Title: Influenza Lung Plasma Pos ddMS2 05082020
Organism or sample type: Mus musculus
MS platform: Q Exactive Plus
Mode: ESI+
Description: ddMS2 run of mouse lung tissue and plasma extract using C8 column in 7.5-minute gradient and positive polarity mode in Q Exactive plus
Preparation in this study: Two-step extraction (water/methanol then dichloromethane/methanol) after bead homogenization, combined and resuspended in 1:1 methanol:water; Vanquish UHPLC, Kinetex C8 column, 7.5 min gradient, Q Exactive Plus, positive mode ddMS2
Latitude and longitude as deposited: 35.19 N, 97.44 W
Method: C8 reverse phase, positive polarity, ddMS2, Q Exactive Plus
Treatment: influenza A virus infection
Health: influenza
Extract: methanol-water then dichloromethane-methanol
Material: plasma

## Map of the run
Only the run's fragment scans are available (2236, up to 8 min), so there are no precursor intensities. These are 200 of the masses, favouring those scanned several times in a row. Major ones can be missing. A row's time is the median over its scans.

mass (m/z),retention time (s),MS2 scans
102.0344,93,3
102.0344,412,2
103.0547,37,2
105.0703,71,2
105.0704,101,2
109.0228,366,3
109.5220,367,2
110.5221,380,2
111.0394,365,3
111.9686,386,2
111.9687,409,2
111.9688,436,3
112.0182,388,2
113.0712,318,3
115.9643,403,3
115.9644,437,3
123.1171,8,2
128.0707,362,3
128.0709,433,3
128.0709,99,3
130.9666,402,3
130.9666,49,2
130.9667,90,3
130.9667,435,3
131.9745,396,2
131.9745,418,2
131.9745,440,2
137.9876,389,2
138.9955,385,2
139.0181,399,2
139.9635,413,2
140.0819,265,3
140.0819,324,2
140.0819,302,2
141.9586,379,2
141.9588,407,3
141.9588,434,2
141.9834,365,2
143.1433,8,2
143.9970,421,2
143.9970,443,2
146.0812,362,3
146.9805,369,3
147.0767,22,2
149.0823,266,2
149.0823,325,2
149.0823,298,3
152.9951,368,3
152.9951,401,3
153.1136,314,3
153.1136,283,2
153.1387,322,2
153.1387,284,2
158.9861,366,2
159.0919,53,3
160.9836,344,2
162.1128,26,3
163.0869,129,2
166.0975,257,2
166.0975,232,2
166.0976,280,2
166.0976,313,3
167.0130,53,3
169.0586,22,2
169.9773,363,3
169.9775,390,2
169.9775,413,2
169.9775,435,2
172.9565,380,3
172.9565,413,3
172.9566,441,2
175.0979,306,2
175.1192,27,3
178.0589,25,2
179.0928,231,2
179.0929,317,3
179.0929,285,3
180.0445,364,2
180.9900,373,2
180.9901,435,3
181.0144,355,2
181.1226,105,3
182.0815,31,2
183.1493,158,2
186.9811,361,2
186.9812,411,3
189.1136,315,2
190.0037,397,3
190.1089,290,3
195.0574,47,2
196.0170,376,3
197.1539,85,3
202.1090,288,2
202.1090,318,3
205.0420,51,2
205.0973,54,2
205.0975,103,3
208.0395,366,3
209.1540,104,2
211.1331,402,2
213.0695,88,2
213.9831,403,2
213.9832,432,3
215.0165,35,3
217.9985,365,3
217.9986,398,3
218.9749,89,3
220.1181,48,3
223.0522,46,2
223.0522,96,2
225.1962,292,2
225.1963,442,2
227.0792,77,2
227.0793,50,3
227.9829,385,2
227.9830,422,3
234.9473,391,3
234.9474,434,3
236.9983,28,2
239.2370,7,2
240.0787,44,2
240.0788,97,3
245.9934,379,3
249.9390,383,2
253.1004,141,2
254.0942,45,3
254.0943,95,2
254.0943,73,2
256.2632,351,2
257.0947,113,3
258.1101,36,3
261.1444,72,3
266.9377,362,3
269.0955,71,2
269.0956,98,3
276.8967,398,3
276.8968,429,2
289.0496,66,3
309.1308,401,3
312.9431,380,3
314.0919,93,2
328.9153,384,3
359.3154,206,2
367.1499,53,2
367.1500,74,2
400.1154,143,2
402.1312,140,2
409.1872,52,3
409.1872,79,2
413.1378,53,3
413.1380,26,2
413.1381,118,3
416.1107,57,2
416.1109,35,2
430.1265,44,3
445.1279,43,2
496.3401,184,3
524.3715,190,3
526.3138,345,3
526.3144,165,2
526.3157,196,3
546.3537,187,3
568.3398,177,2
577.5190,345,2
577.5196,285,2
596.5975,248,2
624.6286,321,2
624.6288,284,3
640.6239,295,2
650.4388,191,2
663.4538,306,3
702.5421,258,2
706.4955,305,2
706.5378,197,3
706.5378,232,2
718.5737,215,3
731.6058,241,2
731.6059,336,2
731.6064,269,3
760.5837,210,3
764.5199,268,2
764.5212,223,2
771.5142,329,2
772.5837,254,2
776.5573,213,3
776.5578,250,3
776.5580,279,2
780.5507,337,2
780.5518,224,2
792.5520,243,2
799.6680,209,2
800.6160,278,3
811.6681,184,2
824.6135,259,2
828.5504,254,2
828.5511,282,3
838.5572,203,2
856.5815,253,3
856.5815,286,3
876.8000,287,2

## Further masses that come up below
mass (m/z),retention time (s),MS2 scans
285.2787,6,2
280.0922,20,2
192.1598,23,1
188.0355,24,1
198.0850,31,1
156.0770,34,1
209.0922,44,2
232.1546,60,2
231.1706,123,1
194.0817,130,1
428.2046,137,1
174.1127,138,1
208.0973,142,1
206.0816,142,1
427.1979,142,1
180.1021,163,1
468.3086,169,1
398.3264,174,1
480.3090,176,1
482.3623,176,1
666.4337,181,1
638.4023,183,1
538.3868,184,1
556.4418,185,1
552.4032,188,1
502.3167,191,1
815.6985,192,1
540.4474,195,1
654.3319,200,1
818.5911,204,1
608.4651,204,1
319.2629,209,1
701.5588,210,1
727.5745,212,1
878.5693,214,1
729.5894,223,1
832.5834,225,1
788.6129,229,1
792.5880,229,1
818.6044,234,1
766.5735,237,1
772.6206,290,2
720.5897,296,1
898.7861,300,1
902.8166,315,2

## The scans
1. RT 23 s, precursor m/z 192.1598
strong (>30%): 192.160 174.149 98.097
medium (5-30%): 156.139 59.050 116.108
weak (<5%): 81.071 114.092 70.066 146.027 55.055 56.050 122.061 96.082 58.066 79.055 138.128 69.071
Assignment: C9H21NO3, seen as [M+H]+. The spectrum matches Triisopropanolamine, CC(O)CN(CC(C)O)CC(C)O (MSI level 2).
Annotated peaks:
  192.160 precursor
  174.149 C9H20NO2+ (loss of H2O)
  156.139 C9H18NO+ (loss of 2 H2O)
  138.128 C9H16N+ (loss of 3 H2O)
  116.108 C6H14NO+ (loss of C3H8O2)
  114.092 C6H12NO+
  98.097 C6H12N+
  96.082 C6H10N+
  81.071 C6H9+
  59.050 C3H7O+

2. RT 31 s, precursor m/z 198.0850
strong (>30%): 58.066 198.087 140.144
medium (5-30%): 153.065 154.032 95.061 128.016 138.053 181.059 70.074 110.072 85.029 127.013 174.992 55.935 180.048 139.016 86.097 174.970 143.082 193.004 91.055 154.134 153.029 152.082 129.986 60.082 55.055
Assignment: [M+Na]+ of C6H13N3O3, probably Citrulline, NC(=O)NCCCC(N)C(=O)O. This scan alone may not settle the call.
Candidates for C6H13N3O3 [M+Na]+, with the chance of each:
  Citrulline, NC(=O)NCCCC(N)C(=O)O: 81%
  none of these: 19%
Annotated peaks:
  198.087 precursor
  181.059 C6H10N2NaO3+ (loss of NH3)
  153.065 C5H10N2NaO2+ (loss of CH3NO)
  153.029 C4H6N2NaO3+ (loss of C2H7N)
  143.082 C6H11N2O2+ (loss of H2NNaO)
  138.053 C5H9NNaO2+ (loss of CH4N2O)
  127.013 C2H4N2NaO3+ (loss of C4H9N)
  110.072 C5H8N3+
  95.061 C5H7N2+
  86.097 C5H12N+
  85.029 C4H5O2+
  60.082 C3H10N+
  58.066 C3H8N+
  55.055 C4H7+

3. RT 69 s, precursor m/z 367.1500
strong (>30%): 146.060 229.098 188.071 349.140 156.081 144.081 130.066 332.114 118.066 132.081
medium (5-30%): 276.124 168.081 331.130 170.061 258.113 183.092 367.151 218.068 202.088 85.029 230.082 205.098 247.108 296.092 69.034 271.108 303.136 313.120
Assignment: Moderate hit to 1-beta-D-Glucopyranosyl-L-tryptophan, NC(Cc1cn(C2OC(CO)C(O)C(O)C2O)c2ccccc12)C(=O)O; C17H22N2O7 as [M+H]+. The formula is firmer than the structure.
Annotated peaks:
  367.151 precursor
  332.114 C17H18NO6+ (loss of H2O + NH3)
  303.136 C16H19N2O4+ (loss of CH2O2 + H2O)
  276.124 C15H18NO4+ (loss of C2H5NO3)
  258.113 C15H16NO3+
  230.082 C13H12NO3+
  229.098 C13H13N2O2+
  218.068 C8H12NO6+
  202.088 C12H12NO2+
  188.071 C11H10NO2+
  183.092 C12H11N2+
  170.061 C11H8NO+
  168.081 C12H10N+
  156.081 C11H10N+
  146.060 C9H8NO+
  144.081 C10H10N+
  132.081 C9H10N+
  130.066 C9H8N+
  118.066 C8H8N+
  85.029 C4H5O2+

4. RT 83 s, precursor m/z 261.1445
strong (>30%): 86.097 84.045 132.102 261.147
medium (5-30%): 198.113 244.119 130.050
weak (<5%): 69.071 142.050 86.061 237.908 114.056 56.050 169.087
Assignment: C11H20N2O5, seen as [M+H]+. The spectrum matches gamma-Glutamylleucine, CC(C)CC(N=C(O)CCC(N)C(=O)O)C(=O)O (MSI level 2). Isomers are not excluded.
Annotated peaks:
  261.147 precursor
  244.119 C11H18NO5+ (loss of NH3)
  198.113 C10H16NO3+ (loss of CH5NO2)
  169.087 C9H13O3+ (loss of C2H8N2O2)
  142.050 C6H8NO3+
  132.102 C6H14NO2+
  130.050 C5H8NO3+
  86.097 C5H12N+
  86.061 C4H8NO+
  84.045 C4H6NO+
  56.050 C3H6N+

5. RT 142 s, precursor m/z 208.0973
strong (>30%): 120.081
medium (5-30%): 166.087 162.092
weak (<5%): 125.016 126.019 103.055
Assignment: Level 2: N-acetylphenylalanine | C11H13NO3 | [M+H]+ | CC(=O)NC(Cc1ccccc1)C(=O)O.
Annotated peaks:
  166.087 C9H12NO2+ (loss of C2H2O)
  162.092 C10H12NO+ (loss of CH2O2)
  120.081 C8H10N+ phenylalanine immonium
  103.055 C8H7+

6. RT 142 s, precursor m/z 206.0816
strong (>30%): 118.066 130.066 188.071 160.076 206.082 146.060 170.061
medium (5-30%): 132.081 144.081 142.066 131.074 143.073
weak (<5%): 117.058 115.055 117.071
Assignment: Level 2: Indolelactic acid | C11H11NO3 | [M+H]+ | c12ccccc1c(CC(O)C(=O)O)c[nH]2.
Annotated peaks:
  206.082 precursor
  188.071 C11H10NO2+ (loss of H2O)
  170.061 C11H8NO+ (loss of 2 H2O)
  160.076 C10H10NO+ (loss of CH2O2)
  146.060 C9H8NO+ (loss of C2H4O2)
  144.081 C10H10N+ (loss of CH2O3)
  142.066 C10H8N+ (loss of CH2O2 + H2O)
  132.081 C9H10N+ (piece *Cc1c[nH]c2ccccc12)
  130.066 C9H8N+ indolylmethyl (quinolinium)
  118.066 C8H8N+ (piece *c1c[nH]c2ccccc12)
  115.055 C9H7+ (loss of C2H5NO3)

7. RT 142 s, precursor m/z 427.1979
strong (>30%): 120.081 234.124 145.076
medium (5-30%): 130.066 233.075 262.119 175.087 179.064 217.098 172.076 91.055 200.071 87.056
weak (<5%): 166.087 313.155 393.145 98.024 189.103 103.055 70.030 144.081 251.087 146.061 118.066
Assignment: [M+H]+ of C22H26N4O5; probably Asn-Phe-Phe, NC(=O)CC(N)C(=O)NC(Cc1ccccc1)C(=O)NC(Cc1ccccc1)C(=O)O or a near isomer.
Annotated peaks:
  234.124 C12H16N3O2+
  217.098 C12H13N2O2+
  200.071 C12H10NO2+
  175.087 C10H11N2O+
  172.076 C11H10NO+
  166.087 C9H12NO2+
  145.076 C9H9N2+
  130.066 C9H8N+
  120.081 C8H10N+
  91.055 C7H7+
  87.056 C3H7N2O+

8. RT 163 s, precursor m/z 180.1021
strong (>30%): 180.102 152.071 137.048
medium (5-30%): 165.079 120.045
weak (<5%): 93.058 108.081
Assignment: [M+H]+ of C10H13NO2; best candidate, uncertain: ethyl 4-(methylamino)benzoate, CCOC(=O)c1ccc(NC)cc1.
Candidates for C10H13NO2 [M+H]+, with the chance of each:
  ethyl 4-(methylamino)benzoate, CCOC(=O)c1ccc(NC)cc1: 54%
  none of these: 46%
Annotated peaks:
  180.102 precursor
  165.079 C9H11NO2+•
  152.071 C8H10NO2+ (loss of C2H4)
  137.048 C7H7NO2+•
  120.045 C7H6NO+ (loss of C3H8O)

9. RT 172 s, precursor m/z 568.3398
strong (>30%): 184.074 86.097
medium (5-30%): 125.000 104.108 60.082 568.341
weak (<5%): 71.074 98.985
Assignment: Fragments are those of a lysophosphatidylcholine. Mass fits LPC 22:6, C30H50NO7P, as [M+H]+.
Annotated peaks:
  568.341 precursor
  184.074 C5H15NO4P+
  125.000 C2H6O4P+
  104.108 C5H14NO+
  86.097 C5H12N+
  60.082 C3H10N+

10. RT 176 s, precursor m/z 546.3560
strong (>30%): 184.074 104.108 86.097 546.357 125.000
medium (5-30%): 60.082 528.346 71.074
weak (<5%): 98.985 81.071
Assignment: [M+H]+ of LPC 20:3, C28H52NO7P (rule-based lipid annotation).
Annotated peaks:
  546.357 precursor
  528.346 C28H51NO6P+ (loss of H2O)
  184.074 C5H15NO4P+
  125.000 C2H6O4P+
  104.108 C5H14NO+
  98.985 H4O4P+
  86.097 C5H12N+
  60.082 C3H10N+

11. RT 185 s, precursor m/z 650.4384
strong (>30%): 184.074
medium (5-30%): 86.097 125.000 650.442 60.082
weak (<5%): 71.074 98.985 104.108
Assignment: Probably PC 25:1;O, C33H65NO9P, as [M]+.
Annotated peaks:
  650.442 precursor
  184.074 C5H15NO4P+
  125.000 C2H6O4P+
  86.097 C5H12N+
  60.082 C3H10N+

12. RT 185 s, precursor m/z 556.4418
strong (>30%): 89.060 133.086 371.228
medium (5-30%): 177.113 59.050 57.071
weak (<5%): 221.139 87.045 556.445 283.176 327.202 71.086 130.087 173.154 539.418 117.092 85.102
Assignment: [M+NH4]+ of C28H58O9; probably Octaethylene glycol monododecyl ether, CCCCCCCCCCCCOCCOCCOCCOCCOCCOCCOCCOCCO or a near isomer.
Annotated peaks:
  556.445 precursor
  221.139 C10H21O5+
  177.113 C8H17O4+
  133.086 C6H13O3+
  89.060 C4H9O2+
  87.045 C4H7O2+
  59.050 C3H7O+
  57.071 C4H9+

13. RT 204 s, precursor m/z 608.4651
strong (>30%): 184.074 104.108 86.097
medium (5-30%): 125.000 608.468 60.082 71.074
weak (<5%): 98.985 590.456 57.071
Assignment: [M+H]+ of LPC 24:0, C32H66NO7P (rule-based lipid annotation). Branching and the place of the chain on the backbone are not determined.
Annotated peaks:
  608.468 precursor
  184.074 C5H15NO4P+
  125.000 C2H6O4P+
  104.108 C5H14NO+
  98.985 H4O4P+
  86.097 C5H12N+
  60.082 C3H10N+

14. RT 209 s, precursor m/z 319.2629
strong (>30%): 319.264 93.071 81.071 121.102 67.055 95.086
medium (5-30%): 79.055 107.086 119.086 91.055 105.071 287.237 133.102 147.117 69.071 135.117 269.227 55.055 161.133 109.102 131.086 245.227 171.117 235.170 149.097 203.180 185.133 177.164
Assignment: A weak lead: FA 20:3;O methyl ester, C21H36O3, [M+H-H2O]+.
Annotated peaks:
  319.264 precursor
  235.170 C15H23O2+ (loss of C6H12)
  203.180 C15H23+
  177.164 C13H21+
  171.117 C13H15+
  161.133 C12H17+
  149.097 C10H13O+
  147.117 C11H15+
  135.117 C10H15+
  133.102 C10H13+
  131.086 C10H11+
  121.102 C9H13+
  119.086 C9H11+
  109.102 C8H13+
  107.086 C8H11+
  105.071 C8H9+
  95.086 C7H11+
  93.071 C7H9+
  91.055 C7H7+
  81.071 C6H9+
  79.055 C6H7+
  69.071 C5H9+
  67.055 C5H7+
  55.055 C4H7+

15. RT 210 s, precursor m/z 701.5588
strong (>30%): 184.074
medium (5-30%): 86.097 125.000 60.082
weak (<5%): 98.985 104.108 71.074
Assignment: Fragments are those of a sphingomyelin. Mass fits SM 34:2;O2, C39H77N2O6P, as [M+H]+.
Annotated peaks:
  184.074 C5H15NO4P+
  125.000 C2H6O4P+
  86.097 C5H12N+
  60.082 C3H10N+

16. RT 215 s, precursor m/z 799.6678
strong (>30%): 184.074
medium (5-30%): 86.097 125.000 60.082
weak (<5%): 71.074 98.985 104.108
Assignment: Level 3: SM 41:2;O2 | C46H91N2O6P | [M+H]+. Only the total of carbons and double bonds is known.
Annotated peaks:
  184.074 C5H15NO4P+
  125.000 C2H6O4P+
  86.097 C5H12N+
  60.082 C3H10N+

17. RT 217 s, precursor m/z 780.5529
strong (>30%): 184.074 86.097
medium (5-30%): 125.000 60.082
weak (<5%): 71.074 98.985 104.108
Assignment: phosphatidylcholine; PC 36:5; C44H78NO8P; [M+H]+.
Annotated peaks:
  184.074 C5H15NO4P+
  125.000 C2H6O4P+
  86.097 C5H12N+
  60.082 C3H10N+

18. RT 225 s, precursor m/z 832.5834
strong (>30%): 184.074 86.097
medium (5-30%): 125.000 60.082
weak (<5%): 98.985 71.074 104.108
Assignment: Lipid: PC 40:7 (C48H82NO8P, [M+H]+).
Annotated peaks:
  184.074 C5H15NO4P+
  125.000 C2H6O4P+
  86.097 C5H12N+
  60.082 C3H10N+

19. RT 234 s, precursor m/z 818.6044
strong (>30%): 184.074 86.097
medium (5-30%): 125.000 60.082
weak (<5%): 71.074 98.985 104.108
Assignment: Lipid: PC O-40:7 (C48H84NO7P, [M+H]+).
Annotated peaks:
  184.074 C5H15NO4P+
  125.000 C2H6O4P+
  86.097 C5H12N+
  60.082 C3H10N+

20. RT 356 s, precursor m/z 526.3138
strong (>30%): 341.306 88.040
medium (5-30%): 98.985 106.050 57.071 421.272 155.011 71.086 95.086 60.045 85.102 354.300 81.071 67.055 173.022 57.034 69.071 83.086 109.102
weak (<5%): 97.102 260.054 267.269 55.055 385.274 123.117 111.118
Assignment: Lipid LPS 18:0 (C24H48NO9P, [M+H]+); chains and positions are not fixed.
Annotated peaks:
  421.272 C21H42O6P+
  341.306 C21H41O3+
  173.022 C3H10O6P+
  155.011 C3H8O5P+
  109.102 C8H13+
  106.050 C3H8NO3+
  98.985 H4O4P+
  95.086 C7H11+
  88.040 C3H6NO2+
  85.102 C6H13+
  83.086 C6H11+
  81.071 C6H9+
  71.086 C5H11+
  69.071 C5H9+
  67.055 C5H7+
  60.045 C2H6NO+
  57.071 C4H9+
  57.034 C3H5O+

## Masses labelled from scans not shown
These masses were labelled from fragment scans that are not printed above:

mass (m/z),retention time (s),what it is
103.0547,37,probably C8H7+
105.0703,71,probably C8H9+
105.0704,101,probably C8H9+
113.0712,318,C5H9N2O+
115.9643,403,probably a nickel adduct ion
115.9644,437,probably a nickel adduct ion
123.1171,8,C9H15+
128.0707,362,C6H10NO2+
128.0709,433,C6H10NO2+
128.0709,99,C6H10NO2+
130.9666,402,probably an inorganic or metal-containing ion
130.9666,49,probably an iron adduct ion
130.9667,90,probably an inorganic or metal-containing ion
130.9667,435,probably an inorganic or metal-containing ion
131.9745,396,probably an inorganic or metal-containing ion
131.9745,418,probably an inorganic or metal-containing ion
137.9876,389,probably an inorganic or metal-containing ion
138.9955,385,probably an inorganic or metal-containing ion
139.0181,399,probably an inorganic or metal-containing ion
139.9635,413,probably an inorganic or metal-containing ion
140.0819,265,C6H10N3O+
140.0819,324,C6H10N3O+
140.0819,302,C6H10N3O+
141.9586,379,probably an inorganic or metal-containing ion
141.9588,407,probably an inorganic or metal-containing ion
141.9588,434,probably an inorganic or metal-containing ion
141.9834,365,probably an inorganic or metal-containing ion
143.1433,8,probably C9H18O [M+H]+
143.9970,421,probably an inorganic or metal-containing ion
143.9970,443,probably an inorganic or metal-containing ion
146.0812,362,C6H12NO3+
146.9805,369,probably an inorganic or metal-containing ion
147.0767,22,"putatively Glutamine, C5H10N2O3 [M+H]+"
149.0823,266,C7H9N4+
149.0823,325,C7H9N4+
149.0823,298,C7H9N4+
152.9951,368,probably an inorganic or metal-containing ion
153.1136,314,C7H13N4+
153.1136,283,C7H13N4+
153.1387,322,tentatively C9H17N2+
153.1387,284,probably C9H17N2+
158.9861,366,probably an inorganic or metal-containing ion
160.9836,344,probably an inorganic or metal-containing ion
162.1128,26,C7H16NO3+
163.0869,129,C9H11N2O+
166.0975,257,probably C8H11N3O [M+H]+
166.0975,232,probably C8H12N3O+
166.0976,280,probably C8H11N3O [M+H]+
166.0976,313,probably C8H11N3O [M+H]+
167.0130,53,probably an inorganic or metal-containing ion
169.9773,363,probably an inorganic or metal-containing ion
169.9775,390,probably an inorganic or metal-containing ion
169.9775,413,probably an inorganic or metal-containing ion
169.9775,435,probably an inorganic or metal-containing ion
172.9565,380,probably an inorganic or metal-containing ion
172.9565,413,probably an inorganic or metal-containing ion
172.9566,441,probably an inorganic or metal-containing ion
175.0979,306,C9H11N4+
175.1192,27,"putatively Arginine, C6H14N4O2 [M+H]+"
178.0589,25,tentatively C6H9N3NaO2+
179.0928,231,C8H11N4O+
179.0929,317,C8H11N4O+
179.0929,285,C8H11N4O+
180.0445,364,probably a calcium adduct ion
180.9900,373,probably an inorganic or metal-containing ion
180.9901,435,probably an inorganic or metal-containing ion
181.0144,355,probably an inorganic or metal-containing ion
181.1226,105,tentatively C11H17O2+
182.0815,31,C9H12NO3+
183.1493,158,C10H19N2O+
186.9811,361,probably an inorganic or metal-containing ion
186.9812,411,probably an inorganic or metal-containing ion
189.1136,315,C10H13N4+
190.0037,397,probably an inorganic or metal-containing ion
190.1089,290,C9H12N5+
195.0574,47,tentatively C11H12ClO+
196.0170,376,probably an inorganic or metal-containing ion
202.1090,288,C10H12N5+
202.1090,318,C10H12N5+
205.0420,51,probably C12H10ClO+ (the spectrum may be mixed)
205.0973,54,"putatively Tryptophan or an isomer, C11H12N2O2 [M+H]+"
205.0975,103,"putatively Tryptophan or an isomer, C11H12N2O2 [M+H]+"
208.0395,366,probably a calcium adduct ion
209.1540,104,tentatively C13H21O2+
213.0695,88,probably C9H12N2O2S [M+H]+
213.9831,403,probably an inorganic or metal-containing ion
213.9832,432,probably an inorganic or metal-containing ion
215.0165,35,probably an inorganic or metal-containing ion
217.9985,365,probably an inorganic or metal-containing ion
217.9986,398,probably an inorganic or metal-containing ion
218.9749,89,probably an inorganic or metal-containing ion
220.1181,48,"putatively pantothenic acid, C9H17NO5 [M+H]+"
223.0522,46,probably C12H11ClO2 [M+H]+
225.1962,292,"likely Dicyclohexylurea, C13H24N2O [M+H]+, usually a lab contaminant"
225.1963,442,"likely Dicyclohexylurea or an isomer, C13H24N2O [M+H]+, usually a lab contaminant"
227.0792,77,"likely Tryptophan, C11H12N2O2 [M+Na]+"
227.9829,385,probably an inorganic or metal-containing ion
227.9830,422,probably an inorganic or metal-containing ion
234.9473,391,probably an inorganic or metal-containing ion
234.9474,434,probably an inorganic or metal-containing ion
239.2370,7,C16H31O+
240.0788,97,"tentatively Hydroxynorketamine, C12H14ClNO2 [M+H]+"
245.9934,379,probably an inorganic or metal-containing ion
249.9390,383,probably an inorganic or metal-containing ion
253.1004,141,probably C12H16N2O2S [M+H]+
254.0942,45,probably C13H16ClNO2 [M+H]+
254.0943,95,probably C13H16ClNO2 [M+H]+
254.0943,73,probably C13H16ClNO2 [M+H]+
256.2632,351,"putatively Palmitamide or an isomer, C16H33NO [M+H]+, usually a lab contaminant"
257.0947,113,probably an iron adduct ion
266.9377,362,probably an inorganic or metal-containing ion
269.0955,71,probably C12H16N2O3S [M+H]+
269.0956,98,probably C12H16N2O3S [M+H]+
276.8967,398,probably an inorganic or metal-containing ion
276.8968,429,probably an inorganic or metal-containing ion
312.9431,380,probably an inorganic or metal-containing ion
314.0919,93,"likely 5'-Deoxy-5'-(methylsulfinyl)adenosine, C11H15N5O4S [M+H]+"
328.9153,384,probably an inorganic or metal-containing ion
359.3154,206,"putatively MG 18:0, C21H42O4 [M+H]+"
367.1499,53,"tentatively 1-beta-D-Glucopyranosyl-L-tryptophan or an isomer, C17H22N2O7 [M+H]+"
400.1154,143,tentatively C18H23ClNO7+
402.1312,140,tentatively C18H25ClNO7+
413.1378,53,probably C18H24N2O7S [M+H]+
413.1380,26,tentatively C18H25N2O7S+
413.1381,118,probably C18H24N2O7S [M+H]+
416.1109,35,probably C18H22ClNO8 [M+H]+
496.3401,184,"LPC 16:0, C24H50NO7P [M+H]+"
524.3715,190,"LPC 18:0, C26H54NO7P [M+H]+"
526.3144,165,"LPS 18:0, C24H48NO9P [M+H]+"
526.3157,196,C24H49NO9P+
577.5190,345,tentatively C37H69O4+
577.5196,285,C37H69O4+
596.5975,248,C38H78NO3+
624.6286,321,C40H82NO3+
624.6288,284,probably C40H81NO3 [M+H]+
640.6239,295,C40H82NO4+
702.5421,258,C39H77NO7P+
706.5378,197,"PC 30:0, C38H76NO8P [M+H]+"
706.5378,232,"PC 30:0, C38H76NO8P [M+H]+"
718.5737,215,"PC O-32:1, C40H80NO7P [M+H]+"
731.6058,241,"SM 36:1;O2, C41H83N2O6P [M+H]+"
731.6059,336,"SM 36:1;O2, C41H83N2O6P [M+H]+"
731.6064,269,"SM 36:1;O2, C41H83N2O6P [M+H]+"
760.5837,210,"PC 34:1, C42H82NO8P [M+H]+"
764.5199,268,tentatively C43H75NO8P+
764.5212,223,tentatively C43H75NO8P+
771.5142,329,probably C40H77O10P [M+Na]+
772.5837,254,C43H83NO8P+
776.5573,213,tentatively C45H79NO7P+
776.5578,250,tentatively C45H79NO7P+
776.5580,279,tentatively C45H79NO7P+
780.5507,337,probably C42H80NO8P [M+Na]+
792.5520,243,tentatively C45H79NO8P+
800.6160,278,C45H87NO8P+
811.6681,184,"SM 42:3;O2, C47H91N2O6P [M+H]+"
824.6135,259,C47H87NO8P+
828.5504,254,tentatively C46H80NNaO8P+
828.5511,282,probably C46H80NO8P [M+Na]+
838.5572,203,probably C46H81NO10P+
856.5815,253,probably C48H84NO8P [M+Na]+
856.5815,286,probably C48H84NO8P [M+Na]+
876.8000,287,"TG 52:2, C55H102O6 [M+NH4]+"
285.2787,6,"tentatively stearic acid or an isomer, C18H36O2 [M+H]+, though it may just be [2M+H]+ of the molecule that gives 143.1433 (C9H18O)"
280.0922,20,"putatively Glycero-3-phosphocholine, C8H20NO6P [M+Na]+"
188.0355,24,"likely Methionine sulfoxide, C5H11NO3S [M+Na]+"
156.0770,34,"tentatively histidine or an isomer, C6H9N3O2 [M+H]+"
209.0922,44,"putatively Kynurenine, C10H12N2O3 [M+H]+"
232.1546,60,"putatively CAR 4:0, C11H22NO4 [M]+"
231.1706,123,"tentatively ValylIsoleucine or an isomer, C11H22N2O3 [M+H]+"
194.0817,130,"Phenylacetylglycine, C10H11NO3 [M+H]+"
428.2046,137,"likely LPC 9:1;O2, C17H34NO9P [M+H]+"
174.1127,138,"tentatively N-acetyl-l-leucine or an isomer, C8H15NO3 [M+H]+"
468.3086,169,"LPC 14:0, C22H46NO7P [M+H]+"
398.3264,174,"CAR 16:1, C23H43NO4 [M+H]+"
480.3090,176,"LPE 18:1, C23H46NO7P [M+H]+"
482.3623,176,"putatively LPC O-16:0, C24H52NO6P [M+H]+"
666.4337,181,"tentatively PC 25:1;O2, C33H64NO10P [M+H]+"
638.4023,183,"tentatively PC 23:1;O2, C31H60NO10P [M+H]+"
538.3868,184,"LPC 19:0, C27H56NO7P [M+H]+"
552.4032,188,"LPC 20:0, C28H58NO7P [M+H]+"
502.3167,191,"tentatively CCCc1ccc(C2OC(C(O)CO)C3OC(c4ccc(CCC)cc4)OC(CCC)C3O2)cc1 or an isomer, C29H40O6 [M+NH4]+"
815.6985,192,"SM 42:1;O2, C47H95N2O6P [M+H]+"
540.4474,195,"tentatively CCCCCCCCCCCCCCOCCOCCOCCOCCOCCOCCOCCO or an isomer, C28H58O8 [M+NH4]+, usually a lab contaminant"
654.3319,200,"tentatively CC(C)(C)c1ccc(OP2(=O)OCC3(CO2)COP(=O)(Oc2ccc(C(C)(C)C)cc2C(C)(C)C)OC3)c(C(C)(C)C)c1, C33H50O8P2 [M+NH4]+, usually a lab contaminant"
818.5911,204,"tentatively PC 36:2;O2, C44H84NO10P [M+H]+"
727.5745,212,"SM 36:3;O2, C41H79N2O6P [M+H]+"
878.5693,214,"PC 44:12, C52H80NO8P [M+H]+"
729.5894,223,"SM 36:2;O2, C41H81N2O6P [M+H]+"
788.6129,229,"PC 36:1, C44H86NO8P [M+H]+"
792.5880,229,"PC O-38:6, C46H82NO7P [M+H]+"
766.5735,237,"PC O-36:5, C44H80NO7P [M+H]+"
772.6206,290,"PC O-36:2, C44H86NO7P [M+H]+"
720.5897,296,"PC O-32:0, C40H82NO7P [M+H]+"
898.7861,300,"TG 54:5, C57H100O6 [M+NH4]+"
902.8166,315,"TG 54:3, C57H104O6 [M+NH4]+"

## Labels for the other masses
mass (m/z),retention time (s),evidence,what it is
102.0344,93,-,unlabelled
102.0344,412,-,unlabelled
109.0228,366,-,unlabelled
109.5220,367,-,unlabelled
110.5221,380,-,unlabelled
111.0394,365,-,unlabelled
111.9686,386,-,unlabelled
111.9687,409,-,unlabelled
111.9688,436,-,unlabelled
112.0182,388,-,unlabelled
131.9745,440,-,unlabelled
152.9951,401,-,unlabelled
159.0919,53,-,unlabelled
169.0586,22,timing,probably [M+Na]+ of the molecule that gives 147.0767 (putatively Glutamine)
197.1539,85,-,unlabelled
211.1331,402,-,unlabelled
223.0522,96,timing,probably [M+H-NH3]+ of the molecule that gives 240.0788 (tentatively Hydroxynorketamine)
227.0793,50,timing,probably [M+Na]+ of the molecule that gives 205.0973 (putatively Tryptophan or an isomer)
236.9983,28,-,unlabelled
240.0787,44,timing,probably [M+NH4]+ of the molecule that gives 223.0522 (C12H11ClO2)
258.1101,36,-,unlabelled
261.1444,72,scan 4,"putatively gamma-Glutamylleucine or an isomer, C11H20N2O5 [M+H]+"
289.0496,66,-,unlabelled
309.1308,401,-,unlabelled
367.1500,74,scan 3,"tentatively 1-beta-D-Glucopyranosyl-L-tryptophan or an isomer, C17H22N2O7 [M+H]+"
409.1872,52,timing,probably [2M+H]+ of the molecule that gives 205.0973 (putatively Tryptophan or an isomer)
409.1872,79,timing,probably [2M+H]+ of the molecule that gives 227.0792 (likely Tryptophan)
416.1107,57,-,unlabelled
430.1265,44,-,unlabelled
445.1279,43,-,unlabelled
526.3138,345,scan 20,"LPS 18:0, C24H48NO9P [M+H]+"
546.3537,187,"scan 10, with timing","LPC 20:3, C28H52NO7P [M+H]+, though it may just be [M+Na]+ of the molecule that gives 524.3715 (LPC 18:0)"
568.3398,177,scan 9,"LPC 22:6, C30H50NO7P [M+H]+"
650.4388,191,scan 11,"likely PC 25:1;O, C33H65NO9P [M]+"
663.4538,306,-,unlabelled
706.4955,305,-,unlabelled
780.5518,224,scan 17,"PC 36:5, C44H78NO8P [M+H]+"
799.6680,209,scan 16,"SM 41:2;O2, C46H91N2O6P [M+H]+"
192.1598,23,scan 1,"putatively Triisopropanolamine, C9H21NO3 [M+H]+, usually a lab contaminant"
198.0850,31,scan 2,"likely Citrulline, C6H13N3O3 [M+Na]+"
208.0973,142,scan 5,"putatively N-acetylphenylalanine, C11H13NO3 [M+H]+"
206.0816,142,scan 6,"putatively Indolelactic acid, C11H11NO3 [M+H]+"
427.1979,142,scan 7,"likely Asn-Phe-Phe or an isomer, C22H26N4O5 [M+H]+"
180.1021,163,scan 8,"tentatively ethyl 4-(methylamino)benzoate, C10H13NO2 [M+H]+"
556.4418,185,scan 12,"likely Octaethylene glycol monododecyl ether or an isomer, C28H58O9 [M+NH4]+, usually a lab contaminant"
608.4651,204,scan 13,"LPC 24:0, C32H66NO7P [M+H]+"
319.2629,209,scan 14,"tentatively FA 20:3;O methyl ester, C21H36O3 [M+H-H2O]+"
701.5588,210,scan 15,"SM 34:2;O2, C39H77N2O6P [M+H]+"
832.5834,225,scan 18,"PC 40:7, C48H82NO8P [M+H]+"
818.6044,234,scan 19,"PC O-40:7, C48H84NO7P [M+H]+"

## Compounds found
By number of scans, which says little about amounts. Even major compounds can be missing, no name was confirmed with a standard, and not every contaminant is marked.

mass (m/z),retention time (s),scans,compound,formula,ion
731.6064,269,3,SM 36:1;O2,C41H83N2O6P,[M+H]+
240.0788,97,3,tentatively Hydroxynorketamine,C12H14ClNO2,[M+H]+
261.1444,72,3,putatively gamma-Glutamylleucine or an isomer,C11H20N2O5,[M+H]+
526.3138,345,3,LPS 18:0,C24H48NO9P,[M+H]+
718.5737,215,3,PC O-32:1,C40H80NO7P,[M+H]+
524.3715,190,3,LPC 18:0,C26H54NO7P,[M+H]+
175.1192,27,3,putatively Arginine,C6H14N4O2,[M+H]+
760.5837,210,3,PC 34:1,C42H82NO8P,[M+H]+
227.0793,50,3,putatively Tryptophan or an isomer,C11H12N2O2,probably [M+Na]+
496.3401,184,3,LPC 16:0,C24H50NO7P,[M+H]+
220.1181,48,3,putatively pantothenic acid,C9H17NO5,[M+H]+
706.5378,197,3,PC 30:0,C38H76NO8P,[M+H]+
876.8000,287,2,TG 52:2,C55H102O6,[M+NH4]+
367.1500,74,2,tentatively 1-beta-D-Glucopyranosyl-L-tryptophan or an isomer,C17H22N2O7,[M+H]+
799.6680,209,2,SM 41:2;O2,C46H91N2O6P,[M+H]+
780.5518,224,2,PC 36:5,C44H78NO8P,[M+H]+
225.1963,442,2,"likely Dicyclohexylurea or an isomer, usually a lab contaminant",C13H24N2O,[M+H]+
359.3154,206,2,putatively MG 18:0,C21H42O4,[M+H]+
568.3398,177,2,LPC 22:6,C30H50NO7P,[M+H]+
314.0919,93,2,likely 5'-Deoxy-5'-(methylsulfinyl)adenosine,C11H15N5O4S,[M+H]+
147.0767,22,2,putatively Glutamine,C5H10N2O3,[M+H]+
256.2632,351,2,"putatively Palmitamide or an isomer, usually a lab contaminant",C16H33NO,[M+H]+
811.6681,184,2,SM 42:3;O2,C47H91N2O6P,[M+H]+
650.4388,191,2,likely PC 25:1;O,C33H65NO9P,[M]+
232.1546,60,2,putatively CAR 4:0,C11H22NO4,[M]+
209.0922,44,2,putatively Kynurenine,C10H12N2O3,[M+H]+
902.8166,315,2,TG 54:3,C57H104O6,[M+NH4]+
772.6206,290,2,PC O-36:2,C44H86NO7P,[M+H]+
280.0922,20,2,putatively Glycero-3-phosphocholine,C8H20NO6P,[M+Na]+
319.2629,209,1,tentatively FA 20:3;O methyl ester,C21H36O3,[M+H-H2O]+
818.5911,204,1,tentatively PC 36:2;O2,C44H84NO10P,[M+H]+
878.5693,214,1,PC 44:12,C52H80NO8P,[M+H]+
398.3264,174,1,CAR 16:1,C23H43NO4,[M+H]+
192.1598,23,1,"putatively Triisopropanolamine, usually a lab contaminant",C9H21NO3,[M+H]+
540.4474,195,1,"tentatively CCCCCCCCCCCCCCOCCOCCOCCOCCOCCOCCOCCO or an isomer, usually a lab contaminant",C28H58O8,[M+NH4]+
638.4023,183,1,tentatively PC 23:1;O2,C31H60NO10P,[M+H]+
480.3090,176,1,LPE 18:1,C23H46NO7P,[M+H]+
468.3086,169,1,LPC 14:0,C22H46NO7P,[M+H]+
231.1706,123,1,tentatively ValylIsoleucine or an isomer,C11H22N2O3,[M+H]+
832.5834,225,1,PC 40:7,C48H82NO8P,[M+H]+
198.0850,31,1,likely Citrulline,C6H13N3O3,[M+Na]+
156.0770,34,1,tentatively histidine or an isomer,C6H9N3O2,[M+H]+
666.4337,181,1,tentatively PC 25:1;O2,C33H64NO10P,[M+H]+
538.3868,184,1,LPC 19:0,C27H56NO7P,[M+H]+
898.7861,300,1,TG 54:5,C57H100O6,[M+NH4]+
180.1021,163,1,tentatively ethyl 4-(methylamino)benzoate,C10H13NO2,[M+H]+
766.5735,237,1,PC O-36:5,C44H80NO7P,[M+H]+
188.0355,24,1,likely Methionine sulfoxide,C5H11NO3S,[M+Na]+
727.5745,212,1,SM 36:3;O2,C41H79N2O6P,[M+H]+
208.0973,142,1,putatively N-acetylphenylalanine,C11H13NO3,[M+H]+
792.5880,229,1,PC O-38:6,C46H82NO7P,[M+H]+
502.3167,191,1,tentatively CCCc1ccc(C2OC(C(O)CO)C3OC(c4ccc(CCC)cc4)OC(CCC)C3O2)cc1 or an isomer,C29H40O6,[M+NH4]+
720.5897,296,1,PC O-32:0,C40H82NO7P,[M+H]+
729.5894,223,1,SM 36:2;O2,C41H81N2O6P,[M+H]+
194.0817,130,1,Phenylacetylglycine,C10H11NO3,[M+H]+
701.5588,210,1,SM 34:2;O2,C39H77N2O6P,[M+H]+
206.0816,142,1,putatively Indolelactic acid,C11H11NO3,[M+H]+
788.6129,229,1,PC 36:1,C44H86NO8P,[M+H]+
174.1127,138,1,tentatively N-acetyl-l-leucine or an isomer,C8H15NO3,[M+H]+
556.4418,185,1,"likely Octaethylene glycol monododecyl ether or an isomer, usually a lab contaminant",C28H58O9,[M+NH4]+
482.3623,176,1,putatively LPC O-16:0,C24H52NO6P,[M+H]+
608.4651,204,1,LPC 24:0,C32H66NO7P,[M+H]+
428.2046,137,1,likely LPC 9:1;O2,C17H34NO9P,[M+H]+
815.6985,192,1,SM 42:1;O2,C47H95N2O6P,[M+H]+
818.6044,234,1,PC O-40:7,C48H84NO7P,[M+H]+
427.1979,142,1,likely Asn-Phe-Phe or an isomer,C22H26N4O5,[M+H]+
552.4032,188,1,LPC 20:0,C28H58NO7P,[M+H]+
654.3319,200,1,"tentatively CC(C)(C)c1ccc(OP2(=O)OCC3(CO2)COP(=O)(Oc2ccc(C(C)(C)C)cc2C(C)(C)C)OC3)c(C(C)(C)C)c1, usually a lab contaminant",C33H50O8P2,[M+NH4]+